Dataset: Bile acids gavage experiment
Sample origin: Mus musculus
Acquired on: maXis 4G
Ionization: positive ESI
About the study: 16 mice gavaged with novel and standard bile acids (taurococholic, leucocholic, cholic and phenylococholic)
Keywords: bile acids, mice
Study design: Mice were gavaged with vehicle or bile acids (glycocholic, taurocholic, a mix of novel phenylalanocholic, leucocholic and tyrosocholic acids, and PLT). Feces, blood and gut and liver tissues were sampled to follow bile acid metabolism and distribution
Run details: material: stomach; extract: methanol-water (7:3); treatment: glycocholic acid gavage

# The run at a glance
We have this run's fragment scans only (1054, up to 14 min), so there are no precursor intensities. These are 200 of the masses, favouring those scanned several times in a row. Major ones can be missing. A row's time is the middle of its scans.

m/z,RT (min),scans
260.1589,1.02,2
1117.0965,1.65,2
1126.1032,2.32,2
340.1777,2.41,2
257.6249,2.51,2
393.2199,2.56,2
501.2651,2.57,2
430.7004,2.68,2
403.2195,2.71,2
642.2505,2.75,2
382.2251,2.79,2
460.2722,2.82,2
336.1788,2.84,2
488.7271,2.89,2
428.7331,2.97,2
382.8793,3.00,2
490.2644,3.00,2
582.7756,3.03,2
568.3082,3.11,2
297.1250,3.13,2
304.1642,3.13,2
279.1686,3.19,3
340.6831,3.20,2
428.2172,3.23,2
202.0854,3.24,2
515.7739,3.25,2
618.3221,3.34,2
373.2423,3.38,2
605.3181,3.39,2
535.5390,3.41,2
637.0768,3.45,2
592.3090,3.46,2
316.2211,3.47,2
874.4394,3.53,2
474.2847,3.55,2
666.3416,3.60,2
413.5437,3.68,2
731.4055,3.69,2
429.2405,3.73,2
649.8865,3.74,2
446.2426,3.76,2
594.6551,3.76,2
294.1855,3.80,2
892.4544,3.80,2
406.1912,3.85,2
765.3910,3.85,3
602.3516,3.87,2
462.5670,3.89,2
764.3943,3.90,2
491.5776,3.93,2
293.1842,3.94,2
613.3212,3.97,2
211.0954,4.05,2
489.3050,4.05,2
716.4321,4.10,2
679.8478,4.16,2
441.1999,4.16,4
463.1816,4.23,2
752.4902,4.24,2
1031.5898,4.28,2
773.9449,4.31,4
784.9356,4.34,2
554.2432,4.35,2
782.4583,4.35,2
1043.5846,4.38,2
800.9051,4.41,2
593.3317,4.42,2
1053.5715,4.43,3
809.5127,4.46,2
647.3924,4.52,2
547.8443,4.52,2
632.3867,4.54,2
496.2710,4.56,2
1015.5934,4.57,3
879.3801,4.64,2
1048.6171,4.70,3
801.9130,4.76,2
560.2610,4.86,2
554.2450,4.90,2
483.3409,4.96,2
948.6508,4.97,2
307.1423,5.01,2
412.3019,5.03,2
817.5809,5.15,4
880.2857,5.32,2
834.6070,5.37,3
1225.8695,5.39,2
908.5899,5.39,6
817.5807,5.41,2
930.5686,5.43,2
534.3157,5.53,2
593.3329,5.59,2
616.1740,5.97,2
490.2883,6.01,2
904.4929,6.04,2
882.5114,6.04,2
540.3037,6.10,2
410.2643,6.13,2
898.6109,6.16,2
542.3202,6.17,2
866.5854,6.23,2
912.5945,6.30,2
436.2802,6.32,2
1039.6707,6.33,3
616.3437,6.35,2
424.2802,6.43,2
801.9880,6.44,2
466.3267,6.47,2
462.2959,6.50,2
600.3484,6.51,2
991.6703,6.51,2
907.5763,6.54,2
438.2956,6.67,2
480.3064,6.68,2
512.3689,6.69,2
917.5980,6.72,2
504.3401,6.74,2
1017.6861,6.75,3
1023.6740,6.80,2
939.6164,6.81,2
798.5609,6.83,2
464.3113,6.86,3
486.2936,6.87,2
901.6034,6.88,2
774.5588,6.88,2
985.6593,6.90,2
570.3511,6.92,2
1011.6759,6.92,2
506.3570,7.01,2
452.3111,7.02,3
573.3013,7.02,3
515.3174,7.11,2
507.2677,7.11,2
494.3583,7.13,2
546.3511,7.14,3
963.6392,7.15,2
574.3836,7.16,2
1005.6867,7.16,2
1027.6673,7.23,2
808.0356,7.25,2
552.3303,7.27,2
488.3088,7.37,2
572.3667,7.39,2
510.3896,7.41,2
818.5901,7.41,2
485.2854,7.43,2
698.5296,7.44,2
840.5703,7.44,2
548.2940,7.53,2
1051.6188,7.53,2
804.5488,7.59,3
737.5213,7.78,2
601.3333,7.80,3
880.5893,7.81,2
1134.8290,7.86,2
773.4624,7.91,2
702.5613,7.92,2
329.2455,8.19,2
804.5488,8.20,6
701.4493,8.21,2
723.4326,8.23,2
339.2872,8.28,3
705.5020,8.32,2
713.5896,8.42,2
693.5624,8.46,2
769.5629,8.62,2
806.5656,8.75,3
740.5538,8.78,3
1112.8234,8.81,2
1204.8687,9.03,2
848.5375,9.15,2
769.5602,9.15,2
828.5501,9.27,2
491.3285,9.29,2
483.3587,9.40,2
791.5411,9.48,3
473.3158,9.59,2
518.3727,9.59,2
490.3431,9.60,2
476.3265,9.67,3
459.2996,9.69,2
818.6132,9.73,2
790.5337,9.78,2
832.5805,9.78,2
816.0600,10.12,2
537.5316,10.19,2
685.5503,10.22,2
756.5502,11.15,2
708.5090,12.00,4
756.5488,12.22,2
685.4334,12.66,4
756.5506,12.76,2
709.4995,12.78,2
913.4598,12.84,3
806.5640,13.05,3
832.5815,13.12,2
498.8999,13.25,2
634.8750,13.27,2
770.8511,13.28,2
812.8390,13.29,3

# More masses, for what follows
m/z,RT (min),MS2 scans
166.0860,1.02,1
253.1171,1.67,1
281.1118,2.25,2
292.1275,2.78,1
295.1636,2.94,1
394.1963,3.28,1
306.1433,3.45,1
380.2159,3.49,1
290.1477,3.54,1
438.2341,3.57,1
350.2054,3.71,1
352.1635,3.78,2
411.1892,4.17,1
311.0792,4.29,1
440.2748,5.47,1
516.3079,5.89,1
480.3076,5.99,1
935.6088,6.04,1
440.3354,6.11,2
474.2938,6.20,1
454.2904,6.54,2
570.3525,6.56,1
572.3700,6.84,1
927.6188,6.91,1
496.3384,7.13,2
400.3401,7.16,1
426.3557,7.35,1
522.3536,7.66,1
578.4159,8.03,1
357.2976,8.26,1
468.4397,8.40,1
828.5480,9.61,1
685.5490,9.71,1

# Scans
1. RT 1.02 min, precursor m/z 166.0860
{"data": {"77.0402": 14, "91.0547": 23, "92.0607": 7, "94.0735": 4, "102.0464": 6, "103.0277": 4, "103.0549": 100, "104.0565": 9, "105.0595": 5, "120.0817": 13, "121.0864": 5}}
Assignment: Tentatively Phenylalanine, NC(Cc1ccccc1)C(=O)O (C9H11NO2, [M+H]+).
Structure candidates for C9H11NO2 [M+H]+, most likely first: Phenylalanine, NC(Cc1ccccc1)C(=O)O 0.67; not listed 0.33
Assigned peaks: 120.0817 C8H10N+ (CH2O2 lost); 103.0549 C8H7+ (CH5NO2 lost); 91.0547 C7H7+ (C2H5NO2 lost)

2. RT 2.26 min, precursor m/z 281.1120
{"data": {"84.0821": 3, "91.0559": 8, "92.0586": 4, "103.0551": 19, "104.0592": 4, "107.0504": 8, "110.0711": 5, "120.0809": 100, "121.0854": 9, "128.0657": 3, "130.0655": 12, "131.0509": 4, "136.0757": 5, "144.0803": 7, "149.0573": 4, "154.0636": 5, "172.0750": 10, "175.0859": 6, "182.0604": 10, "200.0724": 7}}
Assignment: Asp-Phe, NC(CC(=O)O)C(=O)NC(Cc1ccccc1)C(=O)O or a close isomer (C13H16N2O5, [M+H]+).
Assigned peaks: 182.0604 C12H8NO+; 175.0859 C10H11N2O+; 172.0750 C11H10NO+; 144.0803 C10H10N+; 136.0757 C8H10NO+; 130.0655 C9H8N+; 120.0809 C8H10N+; 103.0551 C8H7+

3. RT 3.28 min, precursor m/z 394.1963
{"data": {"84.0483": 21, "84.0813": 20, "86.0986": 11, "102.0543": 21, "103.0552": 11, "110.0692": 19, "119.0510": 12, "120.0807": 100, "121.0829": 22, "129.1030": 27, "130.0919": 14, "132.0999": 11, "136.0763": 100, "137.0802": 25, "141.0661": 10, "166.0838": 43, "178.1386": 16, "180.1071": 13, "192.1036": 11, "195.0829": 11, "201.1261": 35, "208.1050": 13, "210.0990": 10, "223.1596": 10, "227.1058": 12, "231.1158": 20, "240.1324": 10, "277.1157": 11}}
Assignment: [M+H]+ of C19H27N3O6; probably Glu-Val-Phe, CC(C)C(NC(=O)C(N)CCC(=O)O)C(=O)NC(Cc1ccccc1)C(=O)O or a near isomer.
Structure candidates for C19H27N3O6 [M+H]+, most likely first: Glu-Val-Phe, CC(C)C(NC(=O)C(N)CCC(=O)O)C(=O)NC(Cc1ccccc1)C(=O)O 0.22; Phe-Glu-Val, CC(C)C(NC(=O)C(CCC(=O)O)NC(=O)C(N)Cc1ccccc1)C(=O)O 0.05; Glu-Phe-Val, CC(C)C(NC(=O)C(Cc1ccccc1)NC(=O)C(N)CCC(=O)O)C(=O)O 0.05; not listed 0.68
Assigned peaks: 231.1158 C18H15+; 227.1058 C15H15O2+; 210.0990 C10H14N2O3+•; 201.1261 C12H15N3+•; 141.0661 C6H9N2O2+; 136.0763 C8H10NO+; 129.1030 C6H13N2O+; 120.0807 C8H10N+; 103.0552 C8H7+; 102.0543 C4H8NO2+; 84.0813 C5H10N+

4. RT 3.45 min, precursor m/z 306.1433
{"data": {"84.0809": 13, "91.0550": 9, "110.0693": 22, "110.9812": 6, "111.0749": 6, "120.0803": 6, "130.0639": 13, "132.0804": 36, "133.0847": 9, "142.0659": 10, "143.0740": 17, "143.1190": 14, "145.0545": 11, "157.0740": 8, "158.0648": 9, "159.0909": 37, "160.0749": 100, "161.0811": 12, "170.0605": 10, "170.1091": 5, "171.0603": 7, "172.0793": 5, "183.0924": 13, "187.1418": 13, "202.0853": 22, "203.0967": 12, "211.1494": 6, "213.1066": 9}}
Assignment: [M+H]+ of C15H19N3O4; a weak lead is COC(=O)C(Cc1c[nH]c2ccccc12)NC(=O)C(N)CO or something close to it. Likely class: Carboxylic acids and derivatives.
Structure candidates for C15H19N3O4 [M+H]+, most likely first: COC(=O)C(Cc1c[nH]c2ccccc12)NC(=O)C(N)CO 0.40; not listed 0.60
Assigned peaks: 202.0853 C12H12NO2+; 183.0924 C12H11N2+; 170.0605 C11H8NO+; 160.0749 C10H10NO+; 159.0909 C10H11N2+; 143.0740 C10H9N+•; 142.0659 C10H8N+; 132.0804 C9H10N+; 120.0803 C8H10N+; 91.0550 C7H7+; 84.0809 C5H10N+

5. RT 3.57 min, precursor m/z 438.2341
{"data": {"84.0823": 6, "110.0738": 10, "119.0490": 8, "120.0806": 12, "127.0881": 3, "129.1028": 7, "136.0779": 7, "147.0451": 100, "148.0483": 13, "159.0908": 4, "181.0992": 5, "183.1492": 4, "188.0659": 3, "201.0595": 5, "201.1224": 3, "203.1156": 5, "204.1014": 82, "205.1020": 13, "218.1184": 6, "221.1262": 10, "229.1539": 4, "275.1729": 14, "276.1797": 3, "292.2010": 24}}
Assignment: Likely Dicoumaroyl Spermidine, O=C(C=Cc1ccc(O)cc1)NCCCCNCCCNC(=O)C=Cc1ccc(O)cc1 (C25H31N3O4, [M+H]+).
Structure candidates for C25H31N3O4 [M+H]+, most likely first: Dicoumaroyl Spermidine, O=C(C=Cc1ccc(O)cc1)NCCCCNCCCNC(=O)C=Cc1ccc(O)cc1 0.75; O=C1CC(c2ccc(O)cc2)NCCCN(C(=O)C=Cc2ccc(O)cc2)CCCCN1 0.07; not listed 0.18
Assigned peaks: 292.2010 C16H26N3O2+; 218.1184 C13H16NO2+ (*CCCCNC(=O)C=Cc1ccc(O)cc1); 204.1014 C12H14NO2+ (*CCCNC(=O)C=Cc1ccc(O)cc1); 159.0908 C10H11N2+; 147.0451 C9H7O2+ coumaroyl acylium; 129.1028 C6H13N2O+; 120.0806 C8H10N+; 119.0490 C8H7O+ (*C=Cc1ccc(O)cc1)

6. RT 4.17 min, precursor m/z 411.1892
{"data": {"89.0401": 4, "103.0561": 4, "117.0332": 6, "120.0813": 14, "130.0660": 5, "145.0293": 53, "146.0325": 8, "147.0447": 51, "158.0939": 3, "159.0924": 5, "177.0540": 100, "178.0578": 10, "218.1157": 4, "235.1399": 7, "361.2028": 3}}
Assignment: Likely COc1cc(C=CC(=O)NCCCCNC(=O)C=Cc2ccc(O)cc2)ccc1O (C23H26N2O5, [M+H]+).
Structure candidates for C23H26N2O5 [M+H]+, most likely first: COc1cc(C=CC(=O)NCCCCNC(=O)C=Cc2ccc(O)cc2)ccc1O 0.70; Coumaroyl feruloylputrescine, COc1cc(C=CC(=O)N(CCCCN)C(=O)C=Cc2ccc(O)cc2)ccc1O 0.04; not listed 0.26
Assigned peaks: 177.0540 C10H9O3+ feruloyl acylium; 159.0924 C10H11N2+; 147.0447 C9H7O2+ coumaroyl acylium; 145.0293 C9H5O2+; 130.0660 C9H8N+; 120.0813 C8H10N+; 117.0332 C8H5O+

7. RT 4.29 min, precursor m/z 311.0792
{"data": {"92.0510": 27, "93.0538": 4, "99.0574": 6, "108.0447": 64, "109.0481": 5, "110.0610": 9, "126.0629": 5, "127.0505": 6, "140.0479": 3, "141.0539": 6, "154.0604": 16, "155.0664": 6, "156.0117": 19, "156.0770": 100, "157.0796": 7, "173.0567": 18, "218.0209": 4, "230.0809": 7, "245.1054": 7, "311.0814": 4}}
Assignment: Sulfadimethoxine, C12H14N4O4S, [M+H]+, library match (level 2). SMILES COc1cc(NS(=O)(=O)c2ccc(N)cc2)nc(OC)n1 Ambiguous: Sulfadoxine (COc1ncnc(NS(=O)(=O)c2ccc(N)cc2)c1OC) fits too. Class: Benzenoids > Benzene and substituted derivatives.
Assigned peaks: 311.0814 C12H15N4O4S+ (precursor); 173.0567 C6H9N2O4+; 156.0770 C6H10N3O2+; 156.0117 C6H6NO2S+; 154.0604 C6H8N3O2+; 141.0539 C7H9O3+; 127.0505 C5H7N2O2+; 110.0610 C6H8NO+; 108.0447 C6H6NO+

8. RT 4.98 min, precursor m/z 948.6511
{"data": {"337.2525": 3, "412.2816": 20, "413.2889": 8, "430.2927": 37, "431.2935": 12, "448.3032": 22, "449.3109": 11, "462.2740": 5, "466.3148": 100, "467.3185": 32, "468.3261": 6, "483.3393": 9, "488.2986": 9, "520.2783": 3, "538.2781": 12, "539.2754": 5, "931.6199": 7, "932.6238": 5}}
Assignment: Likely glycocholic acid, CC(CCC(=O)NCC(=O)O)C1CCC2C3C(O)CC4CC(O)CCC4(C)C3CC(O)C12C (C26H43NO6, [2M+NH4]+). Likely class: Steroids and steroid derivatives. Another ion of the same compound would help confirm this.
Assigned peaks: 932.6238 C51H86N3O12+ (CH4 lost); 538.2781 C26H40N3O9+; 483.3393 C33H43N2O+; 462.2740 C28H36N3O3+; 449.3109 C23H45O8+; 448.3032 C21H42N3O7+; 413.2889 C23H41O6+; 412.2816 C21H38N3O5+

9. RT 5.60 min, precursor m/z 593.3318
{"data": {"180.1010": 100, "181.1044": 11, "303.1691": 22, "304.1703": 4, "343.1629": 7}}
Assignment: Tentatively Urobilinogen, CCC1=C(C)C(Cc2[nH]c(Cc3[nH]c(CC4NC(=O)C(C)=C4CC)c(C)c3CCC(=O)O)c(CCC(=O)O)c2C)NC1=O (C33H44N4O6, [M+H]+).
Structure candidates for C33H44N4O6 [M+H]+, most likely first: Urobilinogen, CCC1=C(C)C(Cc2[nH]c(Cc3[nH]c(CC4NC(=O)C(C)=C4CC)c(C)c3CCC(=O)O)c(CCC(=O)O)c2C)NC1=O 0.63; CCC1=C(C)C(Cc2[nH]c(Cc3[nH]c(CC4NC(=O)C(CC)=C4C)c(C)c3CCC(=O)O)c(CCC(=O)O)c2C)NC1=O 0.06; not listed 0.31
Assigned peaks: 343.1629 C14H23N4O6+; 303.1691 C17H23N2O3+

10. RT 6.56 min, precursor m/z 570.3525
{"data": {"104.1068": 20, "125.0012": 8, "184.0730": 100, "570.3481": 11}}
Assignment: Fragments are those of a lysophosphatidylcholine. Mass fits LPC 22:5, C30H52NO7P, as [M+H]+. The chain is known only by its carbons and double bonds.
Assigned peaks: 184.0730 C5H15NO4P+; 104.1068 C5H14NO+

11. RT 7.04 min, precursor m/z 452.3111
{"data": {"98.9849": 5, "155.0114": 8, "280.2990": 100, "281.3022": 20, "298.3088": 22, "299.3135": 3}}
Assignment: Tentatively the lipid LPE O-17:1 (C22H46NO6P, [M+H]+).
Assigned peaks: 280.2990 C19H38N+; 155.0114 C3H8O5P+; 98.9849 H4O4P+

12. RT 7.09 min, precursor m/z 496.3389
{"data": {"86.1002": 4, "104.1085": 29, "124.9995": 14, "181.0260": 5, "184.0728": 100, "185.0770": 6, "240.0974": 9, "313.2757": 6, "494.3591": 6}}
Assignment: Level 3: LPC 16:0 | C24H50NO7P | [M+H]+.
Assigned peaks: 184.0728 C5H15NO4P+; 181.0260 C5H10O5P+; 124.9995 C2H6O4P+

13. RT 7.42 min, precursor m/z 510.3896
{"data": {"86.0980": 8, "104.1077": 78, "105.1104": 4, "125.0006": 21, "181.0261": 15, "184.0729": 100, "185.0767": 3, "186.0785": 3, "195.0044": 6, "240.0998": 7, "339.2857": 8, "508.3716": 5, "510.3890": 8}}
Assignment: Level 3: C26H56NO6P | [M+H]+ | LPC O-18:0 or isomer.
Assigned peaks: 510.3890 C26H57NO6P+ (precursor); 240.0998 C8H19NO5P+; 184.0729 C5H15NO4P+; 181.0261 C5H10O5P+; 125.0006 C2H6O4P+; 104.1077 C5H14NO+

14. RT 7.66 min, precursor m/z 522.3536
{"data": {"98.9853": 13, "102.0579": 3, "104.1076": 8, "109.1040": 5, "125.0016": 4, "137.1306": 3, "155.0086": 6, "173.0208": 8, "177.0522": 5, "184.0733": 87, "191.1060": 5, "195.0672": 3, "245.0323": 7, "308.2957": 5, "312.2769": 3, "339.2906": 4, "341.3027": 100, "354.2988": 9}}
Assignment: Lipid: LPC 18:1 (C26H52NO7P, [M+H]+).
Assigned peaks: 354.2988 C21H40NO3+; 308.2957 C20H38NO+; 191.1060 C12H15O2+; 184.0733 C5H15NO4P+; 173.0208 C3H10O6P+; 104.1076 C5H14NO+

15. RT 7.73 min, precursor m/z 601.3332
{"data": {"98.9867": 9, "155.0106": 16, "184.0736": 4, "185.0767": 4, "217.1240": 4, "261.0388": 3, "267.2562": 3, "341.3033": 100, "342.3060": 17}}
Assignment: Likely the lipid LPI 18:0 (C27H53O12P, [M+H]+).
Assigned peaks: 341.3033 C21H41O3+; 155.0106 C3H8O5P+

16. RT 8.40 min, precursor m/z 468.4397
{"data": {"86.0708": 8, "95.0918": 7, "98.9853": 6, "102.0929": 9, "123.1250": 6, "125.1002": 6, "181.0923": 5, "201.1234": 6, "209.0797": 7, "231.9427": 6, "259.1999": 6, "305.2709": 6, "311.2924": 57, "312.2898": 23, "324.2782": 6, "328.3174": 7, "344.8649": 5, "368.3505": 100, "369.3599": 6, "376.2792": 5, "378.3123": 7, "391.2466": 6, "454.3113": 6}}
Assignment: [M+H]+ of C29H57NO3; probably CCCCCCCCCCCCCCCCCC(=O)OCCN1C(C)(C)CC(O)CC1(C)C or a near isomer. Likely class: Fatty Acyls. A better scan would help confirm this.
Assigned peaks: 368.3505 C23H46NO2+; 312.2898 C19H38NO2+

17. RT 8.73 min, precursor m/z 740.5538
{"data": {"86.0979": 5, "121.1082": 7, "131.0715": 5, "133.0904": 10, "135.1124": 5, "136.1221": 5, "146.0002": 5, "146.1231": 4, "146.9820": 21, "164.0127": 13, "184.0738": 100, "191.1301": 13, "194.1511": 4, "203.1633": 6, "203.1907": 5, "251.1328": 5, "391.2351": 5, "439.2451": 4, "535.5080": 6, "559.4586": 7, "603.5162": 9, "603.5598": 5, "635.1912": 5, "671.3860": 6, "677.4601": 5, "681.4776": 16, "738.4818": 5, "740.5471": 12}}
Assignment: Likely the lipid PC O-34:4 (C42H78NO7P, [M+H]+).
Assigned peaks: 535.5080 C35H67O3+; 203.1633 C11H23O3+; 191.1301 C12H17NO+•; 184.0738 C5H15NO4P+; 146.0002 C4H5NO3P+

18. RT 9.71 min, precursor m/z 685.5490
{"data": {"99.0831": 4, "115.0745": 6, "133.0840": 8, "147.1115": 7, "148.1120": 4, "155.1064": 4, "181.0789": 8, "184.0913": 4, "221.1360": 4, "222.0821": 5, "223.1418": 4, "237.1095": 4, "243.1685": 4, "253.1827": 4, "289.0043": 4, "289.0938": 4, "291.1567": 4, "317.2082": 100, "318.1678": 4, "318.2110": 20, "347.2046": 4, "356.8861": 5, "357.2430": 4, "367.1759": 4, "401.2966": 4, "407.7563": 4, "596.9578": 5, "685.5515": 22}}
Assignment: Likely the lipid CE 18:3;O (C45H74O3, [M+Na]+). A better scan would help confirm this.
Assigned peaks: 685.5515 C45H74NaO3+ (precursor); 317.2082 C18H30NaO3+; 155.1064 C9H15O2+; 115.0745 C6H11O2+

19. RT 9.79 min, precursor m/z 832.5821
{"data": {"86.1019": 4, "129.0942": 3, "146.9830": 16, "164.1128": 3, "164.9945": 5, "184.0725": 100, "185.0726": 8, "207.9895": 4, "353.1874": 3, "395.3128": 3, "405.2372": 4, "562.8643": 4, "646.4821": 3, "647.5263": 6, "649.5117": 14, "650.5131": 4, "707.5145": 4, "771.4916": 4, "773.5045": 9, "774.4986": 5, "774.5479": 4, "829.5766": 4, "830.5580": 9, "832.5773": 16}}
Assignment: [M+H]+ of PC 40:7, C48H82NO8P.
Assigned peaks: 832.5773 C48H83NO8P+ (precursor); 184.0725 C5H15NO4P+; 164.9945 C4H6O5P+

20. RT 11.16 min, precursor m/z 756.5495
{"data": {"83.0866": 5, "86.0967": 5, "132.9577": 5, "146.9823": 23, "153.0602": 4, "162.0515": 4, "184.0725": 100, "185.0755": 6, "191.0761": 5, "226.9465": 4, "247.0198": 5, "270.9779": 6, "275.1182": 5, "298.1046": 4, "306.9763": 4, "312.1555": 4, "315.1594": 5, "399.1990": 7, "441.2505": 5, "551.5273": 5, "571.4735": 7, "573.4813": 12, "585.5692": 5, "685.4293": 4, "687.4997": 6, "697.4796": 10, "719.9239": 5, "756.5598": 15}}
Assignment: Likely the lipid PC 34:3 (C42H78NO8P, [M+H]+).
Assigned peaks: 756.5598 C42H79NO8P+ (precursor); 697.4796 C39H70O8P+ (C3H9N lost); 571.4735 C37H63O4+; 315.1594 C19H23O4+; 312.1555 C12H27NO6P+; 298.1046 C10H21NO7P+; 184.0725 C5H15NO4P+; 86.0967 C5H12N+; 83.0866 C6H11+

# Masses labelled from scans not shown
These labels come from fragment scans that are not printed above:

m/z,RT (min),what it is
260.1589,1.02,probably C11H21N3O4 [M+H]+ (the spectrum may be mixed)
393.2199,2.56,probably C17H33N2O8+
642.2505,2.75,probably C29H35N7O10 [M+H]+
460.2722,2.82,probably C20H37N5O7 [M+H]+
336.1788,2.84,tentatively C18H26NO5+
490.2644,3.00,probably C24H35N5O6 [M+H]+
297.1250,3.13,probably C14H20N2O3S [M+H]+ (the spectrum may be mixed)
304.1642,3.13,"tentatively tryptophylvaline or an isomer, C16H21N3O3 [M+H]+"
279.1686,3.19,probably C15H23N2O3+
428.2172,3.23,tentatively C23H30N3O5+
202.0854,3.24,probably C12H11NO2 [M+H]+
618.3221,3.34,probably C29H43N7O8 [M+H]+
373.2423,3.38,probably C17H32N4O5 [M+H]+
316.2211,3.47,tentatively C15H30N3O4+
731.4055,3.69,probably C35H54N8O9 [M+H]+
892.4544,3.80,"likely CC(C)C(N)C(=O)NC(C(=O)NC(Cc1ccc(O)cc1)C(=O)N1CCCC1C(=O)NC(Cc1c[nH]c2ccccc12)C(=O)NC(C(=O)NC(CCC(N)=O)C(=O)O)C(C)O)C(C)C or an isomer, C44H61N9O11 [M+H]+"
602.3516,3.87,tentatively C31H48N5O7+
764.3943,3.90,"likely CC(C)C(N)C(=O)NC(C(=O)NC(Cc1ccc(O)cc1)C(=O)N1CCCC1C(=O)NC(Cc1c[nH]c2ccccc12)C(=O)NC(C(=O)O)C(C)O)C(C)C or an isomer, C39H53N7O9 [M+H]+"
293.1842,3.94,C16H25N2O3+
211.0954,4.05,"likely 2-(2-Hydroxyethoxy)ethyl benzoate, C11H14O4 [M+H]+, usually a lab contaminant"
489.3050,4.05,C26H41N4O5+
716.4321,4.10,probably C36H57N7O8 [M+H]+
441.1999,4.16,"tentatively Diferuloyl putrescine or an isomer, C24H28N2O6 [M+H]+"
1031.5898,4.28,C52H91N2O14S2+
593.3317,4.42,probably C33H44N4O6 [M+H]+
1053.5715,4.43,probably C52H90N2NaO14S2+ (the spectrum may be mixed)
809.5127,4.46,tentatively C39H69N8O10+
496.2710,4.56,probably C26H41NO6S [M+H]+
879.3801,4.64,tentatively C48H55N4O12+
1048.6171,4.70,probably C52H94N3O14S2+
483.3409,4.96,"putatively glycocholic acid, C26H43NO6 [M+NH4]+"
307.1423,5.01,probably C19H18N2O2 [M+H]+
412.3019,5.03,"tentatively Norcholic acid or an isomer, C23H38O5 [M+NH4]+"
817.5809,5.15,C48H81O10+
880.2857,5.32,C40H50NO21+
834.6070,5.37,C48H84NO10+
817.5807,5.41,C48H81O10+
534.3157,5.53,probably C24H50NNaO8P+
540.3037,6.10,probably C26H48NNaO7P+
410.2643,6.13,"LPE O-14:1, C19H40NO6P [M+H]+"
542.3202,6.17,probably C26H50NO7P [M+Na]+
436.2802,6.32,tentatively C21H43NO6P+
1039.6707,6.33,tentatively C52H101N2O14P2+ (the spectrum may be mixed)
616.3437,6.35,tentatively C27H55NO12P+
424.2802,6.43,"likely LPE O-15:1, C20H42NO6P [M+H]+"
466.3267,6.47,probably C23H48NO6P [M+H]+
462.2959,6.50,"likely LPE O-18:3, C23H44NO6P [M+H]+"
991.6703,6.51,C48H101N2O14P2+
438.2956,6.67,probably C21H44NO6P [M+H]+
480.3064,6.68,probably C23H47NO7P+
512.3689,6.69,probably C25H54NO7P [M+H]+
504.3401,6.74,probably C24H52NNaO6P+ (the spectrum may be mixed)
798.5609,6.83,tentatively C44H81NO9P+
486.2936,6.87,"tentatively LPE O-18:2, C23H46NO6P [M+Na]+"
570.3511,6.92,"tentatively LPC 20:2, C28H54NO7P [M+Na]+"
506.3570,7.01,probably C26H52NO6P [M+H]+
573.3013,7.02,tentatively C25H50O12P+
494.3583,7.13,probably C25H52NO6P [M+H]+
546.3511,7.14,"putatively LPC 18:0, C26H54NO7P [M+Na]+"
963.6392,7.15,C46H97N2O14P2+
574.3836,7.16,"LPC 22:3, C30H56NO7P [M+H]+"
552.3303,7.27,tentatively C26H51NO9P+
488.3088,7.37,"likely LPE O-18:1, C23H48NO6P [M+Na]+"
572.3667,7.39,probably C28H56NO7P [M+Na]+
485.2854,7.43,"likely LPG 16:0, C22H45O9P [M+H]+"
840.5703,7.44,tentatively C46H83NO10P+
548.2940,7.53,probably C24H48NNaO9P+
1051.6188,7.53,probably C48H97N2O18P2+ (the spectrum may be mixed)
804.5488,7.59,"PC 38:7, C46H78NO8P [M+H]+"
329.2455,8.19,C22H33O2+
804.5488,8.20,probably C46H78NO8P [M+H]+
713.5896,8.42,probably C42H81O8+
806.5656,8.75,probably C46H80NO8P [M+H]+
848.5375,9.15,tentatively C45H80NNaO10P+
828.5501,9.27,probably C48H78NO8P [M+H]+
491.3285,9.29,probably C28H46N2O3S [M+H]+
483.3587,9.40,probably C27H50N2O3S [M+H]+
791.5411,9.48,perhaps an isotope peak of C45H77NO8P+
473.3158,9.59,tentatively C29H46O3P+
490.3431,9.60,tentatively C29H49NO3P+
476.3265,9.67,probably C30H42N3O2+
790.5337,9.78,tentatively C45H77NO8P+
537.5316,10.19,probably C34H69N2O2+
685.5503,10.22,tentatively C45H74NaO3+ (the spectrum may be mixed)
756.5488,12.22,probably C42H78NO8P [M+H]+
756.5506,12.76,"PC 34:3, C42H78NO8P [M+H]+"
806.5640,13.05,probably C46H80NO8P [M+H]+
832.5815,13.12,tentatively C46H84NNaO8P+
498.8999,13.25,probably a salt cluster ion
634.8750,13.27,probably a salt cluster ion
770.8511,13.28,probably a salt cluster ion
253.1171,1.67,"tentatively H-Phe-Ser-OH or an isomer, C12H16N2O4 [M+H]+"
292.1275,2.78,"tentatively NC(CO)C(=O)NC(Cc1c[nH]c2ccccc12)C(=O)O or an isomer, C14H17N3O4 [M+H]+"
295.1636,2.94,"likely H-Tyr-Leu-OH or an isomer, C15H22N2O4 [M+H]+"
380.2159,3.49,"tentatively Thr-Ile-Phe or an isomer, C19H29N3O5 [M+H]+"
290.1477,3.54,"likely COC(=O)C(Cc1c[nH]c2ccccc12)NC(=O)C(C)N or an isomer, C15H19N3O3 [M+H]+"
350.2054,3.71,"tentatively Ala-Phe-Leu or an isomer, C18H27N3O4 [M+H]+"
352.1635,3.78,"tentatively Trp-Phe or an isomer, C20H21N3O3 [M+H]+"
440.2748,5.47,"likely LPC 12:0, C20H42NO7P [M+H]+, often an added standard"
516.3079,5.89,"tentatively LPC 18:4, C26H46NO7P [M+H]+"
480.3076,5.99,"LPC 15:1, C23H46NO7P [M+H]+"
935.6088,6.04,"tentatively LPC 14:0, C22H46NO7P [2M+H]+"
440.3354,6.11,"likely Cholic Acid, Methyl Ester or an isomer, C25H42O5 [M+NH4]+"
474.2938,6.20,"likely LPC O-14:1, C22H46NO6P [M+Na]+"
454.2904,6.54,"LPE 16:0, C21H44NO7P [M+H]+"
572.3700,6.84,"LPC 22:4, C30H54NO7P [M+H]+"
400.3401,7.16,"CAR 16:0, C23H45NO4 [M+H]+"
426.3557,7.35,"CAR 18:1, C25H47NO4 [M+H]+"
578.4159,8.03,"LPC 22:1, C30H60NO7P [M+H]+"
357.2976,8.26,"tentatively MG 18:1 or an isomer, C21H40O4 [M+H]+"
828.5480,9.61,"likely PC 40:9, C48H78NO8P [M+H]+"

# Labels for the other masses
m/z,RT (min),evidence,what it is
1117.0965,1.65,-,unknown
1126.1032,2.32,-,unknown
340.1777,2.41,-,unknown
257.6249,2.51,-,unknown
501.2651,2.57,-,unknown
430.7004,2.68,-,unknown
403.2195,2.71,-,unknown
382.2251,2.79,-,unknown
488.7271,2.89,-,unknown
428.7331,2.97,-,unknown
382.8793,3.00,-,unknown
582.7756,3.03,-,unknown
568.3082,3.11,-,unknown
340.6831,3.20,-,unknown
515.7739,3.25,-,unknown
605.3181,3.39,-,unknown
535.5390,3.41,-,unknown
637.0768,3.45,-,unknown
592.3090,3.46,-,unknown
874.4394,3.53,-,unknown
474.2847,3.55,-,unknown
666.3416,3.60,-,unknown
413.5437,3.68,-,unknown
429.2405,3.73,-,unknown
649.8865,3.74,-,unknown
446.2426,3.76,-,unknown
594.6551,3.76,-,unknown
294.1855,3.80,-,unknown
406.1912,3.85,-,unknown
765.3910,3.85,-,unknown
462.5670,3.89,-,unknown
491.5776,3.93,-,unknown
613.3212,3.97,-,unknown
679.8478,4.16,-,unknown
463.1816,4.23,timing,probably [M+Na]+ of the molecule that gives 441.1999 (tentatively Diferuloyl putrescine or an isomer)
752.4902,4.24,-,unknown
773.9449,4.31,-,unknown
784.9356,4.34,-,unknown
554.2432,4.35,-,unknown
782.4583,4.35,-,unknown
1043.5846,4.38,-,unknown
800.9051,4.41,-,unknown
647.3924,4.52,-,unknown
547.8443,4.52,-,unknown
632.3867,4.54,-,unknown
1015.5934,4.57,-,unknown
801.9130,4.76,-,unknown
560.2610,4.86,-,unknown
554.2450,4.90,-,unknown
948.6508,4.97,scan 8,"likely glycocholic acid, C26H43NO6 [2M+NH4]+"
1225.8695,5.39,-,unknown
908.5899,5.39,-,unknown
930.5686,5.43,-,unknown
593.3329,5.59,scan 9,"tentatively Urobilinogen, C33H44N4O6 [M+H]+"
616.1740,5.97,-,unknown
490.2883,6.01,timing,probably [M+Na]+ of the molecule that gives 935.6088 (tentatively LPC 14:0)
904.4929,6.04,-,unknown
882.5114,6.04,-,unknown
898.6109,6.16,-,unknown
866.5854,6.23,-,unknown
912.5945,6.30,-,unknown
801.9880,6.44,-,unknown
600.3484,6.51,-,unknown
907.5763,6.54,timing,probably [2M+H]+ of the molecule that gives 454.2904 (LPE 16:0)
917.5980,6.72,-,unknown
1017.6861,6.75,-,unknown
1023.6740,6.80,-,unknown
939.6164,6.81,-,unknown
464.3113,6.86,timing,probably [M+H]+ of the molecule that gives 486.2936 (tentatively LPE O-18:2)
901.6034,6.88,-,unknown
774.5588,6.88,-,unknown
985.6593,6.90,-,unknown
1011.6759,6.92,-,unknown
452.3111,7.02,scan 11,"tentatively LPE O-17:1, C22H46NO6P [M+H]+"
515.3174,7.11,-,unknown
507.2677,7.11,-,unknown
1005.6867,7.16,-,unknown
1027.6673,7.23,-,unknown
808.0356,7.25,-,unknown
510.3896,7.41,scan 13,"tentatively LPC O-18:0 or an isomer, C26H56NO6P [M+H]+"
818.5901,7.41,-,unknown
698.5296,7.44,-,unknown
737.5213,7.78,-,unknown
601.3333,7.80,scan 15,"likely LPI 18:0, C27H53O12P [M+H]+"
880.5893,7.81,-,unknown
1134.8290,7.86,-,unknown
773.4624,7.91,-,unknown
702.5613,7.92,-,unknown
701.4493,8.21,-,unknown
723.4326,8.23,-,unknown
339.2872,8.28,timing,probably [M+H-H2O]+ of the molecule that gives 357.2976 (tentatively MG 18:1 or an isomer)
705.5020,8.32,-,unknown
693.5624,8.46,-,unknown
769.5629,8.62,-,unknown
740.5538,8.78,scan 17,"likely PC O-34:4, C42H78NO7P [M+H]+"
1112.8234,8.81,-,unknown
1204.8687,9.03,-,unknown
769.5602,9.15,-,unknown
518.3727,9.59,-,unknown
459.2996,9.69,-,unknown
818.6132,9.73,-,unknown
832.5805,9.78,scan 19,"PC 40:7, C48H82NO8P [M+H]+"
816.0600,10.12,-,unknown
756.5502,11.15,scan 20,"likely PC 34:3, C42H78NO8P [M+H]+"
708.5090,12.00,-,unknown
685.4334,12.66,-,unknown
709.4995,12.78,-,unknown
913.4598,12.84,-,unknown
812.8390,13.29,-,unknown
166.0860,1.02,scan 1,"tentatively Phenylalanine, C9H11NO2 [M+H]+"
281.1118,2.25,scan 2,"Asp-Phe or an isomer, C13H16N2O5 [M+H]+"
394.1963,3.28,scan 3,"likely Glu-Val-Phe or an isomer, C19H27N3O6 [M+H]+"
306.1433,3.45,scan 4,"tentatively COC(=O)C(Cc1c[nH]c2ccccc12)NC(=O)C(N)CO or an isomer, C15H19N3O4 [M+H]+"
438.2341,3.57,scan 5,"likely Dicoumaroyl Spermidine, C25H31N3O4 [M+H]+"
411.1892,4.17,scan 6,"likely COc1cc(C=CC(=O)NCCCCNC(=O)C=Cc2ccc(O)cc2)ccc1O, C23H26N2O5 [M+H]+"
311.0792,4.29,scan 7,"putatively Sulfadimethoxine or an isomer, C12H14N4O4S [M+H]+, often an added standard"
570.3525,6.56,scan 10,"LPC 22:5, C30H52NO7P [M+H]+"
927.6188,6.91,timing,probably [2M+H]+ of the molecule that gives 486.2936 (tentatively LPE O-18:2)
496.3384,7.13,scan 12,"LPC 16:0, C24H50NO7P [M+H]+"
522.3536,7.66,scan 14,"LPC 18:1, C26H52NO7P [M+H]+"
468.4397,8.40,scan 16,"likely CCCCCCCCCCCCCCCCCC(=O)OCCN1C(C)(C)CC(O)CC1(C)C or an isomer, C29H57NO3 [M+H]+, usually a lab contaminant"
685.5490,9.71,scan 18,"likely CE 18:3;O, C45H74O3 [M+Na]+"

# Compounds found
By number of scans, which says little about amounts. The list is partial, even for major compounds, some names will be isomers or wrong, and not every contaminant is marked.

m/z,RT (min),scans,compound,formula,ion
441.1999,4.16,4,tentatively Diferuloyl putrescine or an isomer,C24H28N2O6,[M+H]+
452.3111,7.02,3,tentatively LPE O-17:1,C22H46NO6P,[M+H]+
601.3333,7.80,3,likely LPI 18:0,C27H53O12P,[M+H]+
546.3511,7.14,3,putatively LPC 18:0,C26H54NO7P,[M+Na]+
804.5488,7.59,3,PC 38:7,C46H78NO8P,[M+H]+
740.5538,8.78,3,likely PC O-34:4,C42H78NO7P,[M+H]+
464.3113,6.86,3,tentatively LPE O-18:2,C23H46NO6P,probably [M+H]+
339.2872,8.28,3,tentatively MG 18:1 or an isomer,C21H40O4,probably [M+H-H2O]+
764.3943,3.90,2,likely CC(C)C(N)C(=O)NC(C(=O)NC(Cc1ccc(O)cc1)C(=O)N1CCCC1C(=O)NC(Cc1c[nH]c2ccccc12)C(=O)NC(C(=O)O)C(C)O)C(C)C or an isomer,C39H53N7O9,[M+H]+
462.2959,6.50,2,likely LPE O-18:3,C23H44NO6P,[M+H]+
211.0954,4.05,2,"likely 2-(2-Hydroxyethoxy)ethyl benzoate, usually a lab contaminant",C11H14O4,[M+H]+
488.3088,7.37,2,likely LPE O-18:1,C23H48NO6P,[M+Na]+
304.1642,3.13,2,tentatively tryptophylvaline or an isomer,C16H21N3O3,[M+H]+
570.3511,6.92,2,tentatively LPC 20:2,C28H54NO7P,[M+Na]+
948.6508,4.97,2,likely glycocholic acid,C26H43NO6,[2M+NH4]+
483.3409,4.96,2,putatively glycocholic acid,C26H43NO6,[M+NH4]+
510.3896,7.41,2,tentatively LPC O-18:0 or an isomer,C26H56NO6P,[M+H]+
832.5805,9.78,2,PC 40:7,C48H82NO8P,[M+H]+
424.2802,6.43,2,likely LPE O-15:1,C20H42NO6P,[M+H]+
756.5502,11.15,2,likely PC 34:3,C42H78NO8P,[M+H]+
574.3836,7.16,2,LPC 22:3,C30H56NO7P,[M+H]+
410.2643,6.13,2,LPE O-14:1,C19H40NO6P,[M+H]+
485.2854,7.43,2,likely LPG 16:0,C22H45O9P,[M+H]+
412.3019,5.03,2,tentatively Norcholic acid or an isomer,C23H38O5,[M+NH4]+
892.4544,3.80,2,likely CC(C)C(N)C(=O)NC(C(=O)NC(Cc1ccc(O)cc1)C(=O)N1CCCC1C(=O)NC(Cc1c[nH]c2ccccc12)C(=O)NC(C(=O)NC(CCC(N)=O)C(=O)O)C(C)O)C(C)C or an isomer,C44H61N9O11,[M+H]+
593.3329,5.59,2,tentatively Urobilinogen,C33H44N4O6,[M+H]+
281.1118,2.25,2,Asp-Phe or an isomer,C13H16N2O5,[M+H]+
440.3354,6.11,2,"likely Cholic Acid, Methyl Ester or an isomer",C25H42O5,[M+NH4]+
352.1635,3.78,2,tentatively Trp-Phe or an isomer,C20H21N3O3,[M+H]+
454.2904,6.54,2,LPE 16:0,C21H44NO7P,[M+H]+
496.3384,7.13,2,LPC 16:0,C24H50NO7P,[M+H]+
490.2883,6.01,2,tentatively LPC 14:0,C22H46NO7P,probably [M+Na]+
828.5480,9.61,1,likely PC 40:9,C48H78NO8P,[M+H]+
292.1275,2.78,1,tentatively NC(CO)C(=O)NC(Cc1c[nH]c2ccccc12)C(=O)O or an isomer,C14H17N3O4,[M+H]+
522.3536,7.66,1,LPC 18:1,C26H52NO7P,[M+H]+
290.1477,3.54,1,likely COC(=O)C(Cc1c[nH]c2ccccc12)NC(=O)C(C)N or an isomer,C15H19N3O3,[M+H]+
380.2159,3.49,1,tentatively Thr-Ile-Phe or an isomer,C19H29N3O5,[M+H]+
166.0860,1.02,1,tentatively Phenylalanine,C9H11NO2,[M+H]+
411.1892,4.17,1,likely COc1cc(C=CC(=O)NCCCCNC(=O)C=Cc2ccc(O)cc2)ccc1O,C23H26N2O5,[M+H]+
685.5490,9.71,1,likely CE 18:3;O,C45H74O3,[M+Na]+
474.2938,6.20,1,likely LPC O-14:1,C22H46NO6P,[M+Na]+
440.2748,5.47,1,"likely LPC 12:0, often an added standard",C20H42NO7P,[M+H]+
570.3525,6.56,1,LPC 22:5,C30H52NO7P,[M+H]+
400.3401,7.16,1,CAR 16:0,C23H45NO4,[M+H]+
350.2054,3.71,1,tentatively Ala-Phe-Leu or an isomer,C18H27N3O4,[M+H]+
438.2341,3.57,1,likely Dicoumaroyl Spermidine,C25H31N3O4,[M+H]+
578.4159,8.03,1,LPC 22:1,C30H60NO7P,[M+H]+
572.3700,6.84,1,LPC 22:4,C30H54NO7P,[M+H]+
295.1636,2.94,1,likely H-Tyr-Leu-OH or an isomer,C15H22N2O4,[M+H]+
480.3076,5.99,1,LPC 15:1,C23H46NO7P,[M+H]+
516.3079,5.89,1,tentatively LPC 18:4,C26H46NO7P,[M+H]+
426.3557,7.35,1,CAR 18:1,C25H47NO4,[M+H]+
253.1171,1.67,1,tentatively H-Phe-Ser-OH or an isomer,C12H16N2O4,[M+H]+
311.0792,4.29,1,"putatively Sulfadimethoxine or an isomer, often an added standard",C12H14N4O4S,[M+H]+
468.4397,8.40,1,"likely CCCCCCCCCCCCCCCCCC(=O)OCCN1C(C)(C)CC(O)CC1(C)C or an isomer, usually a lab contaminant",C29H57NO3,[M+H]+
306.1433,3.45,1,tentatively COC(=O)C(Cc1c[nH]c2ccccc12)NC(=O)C(N)CO or an isomer,C15H19N3O4,[M+H]+
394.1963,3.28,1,likely Glu-Val-Phe or an isomer,C19H27N3O6,[M+H]+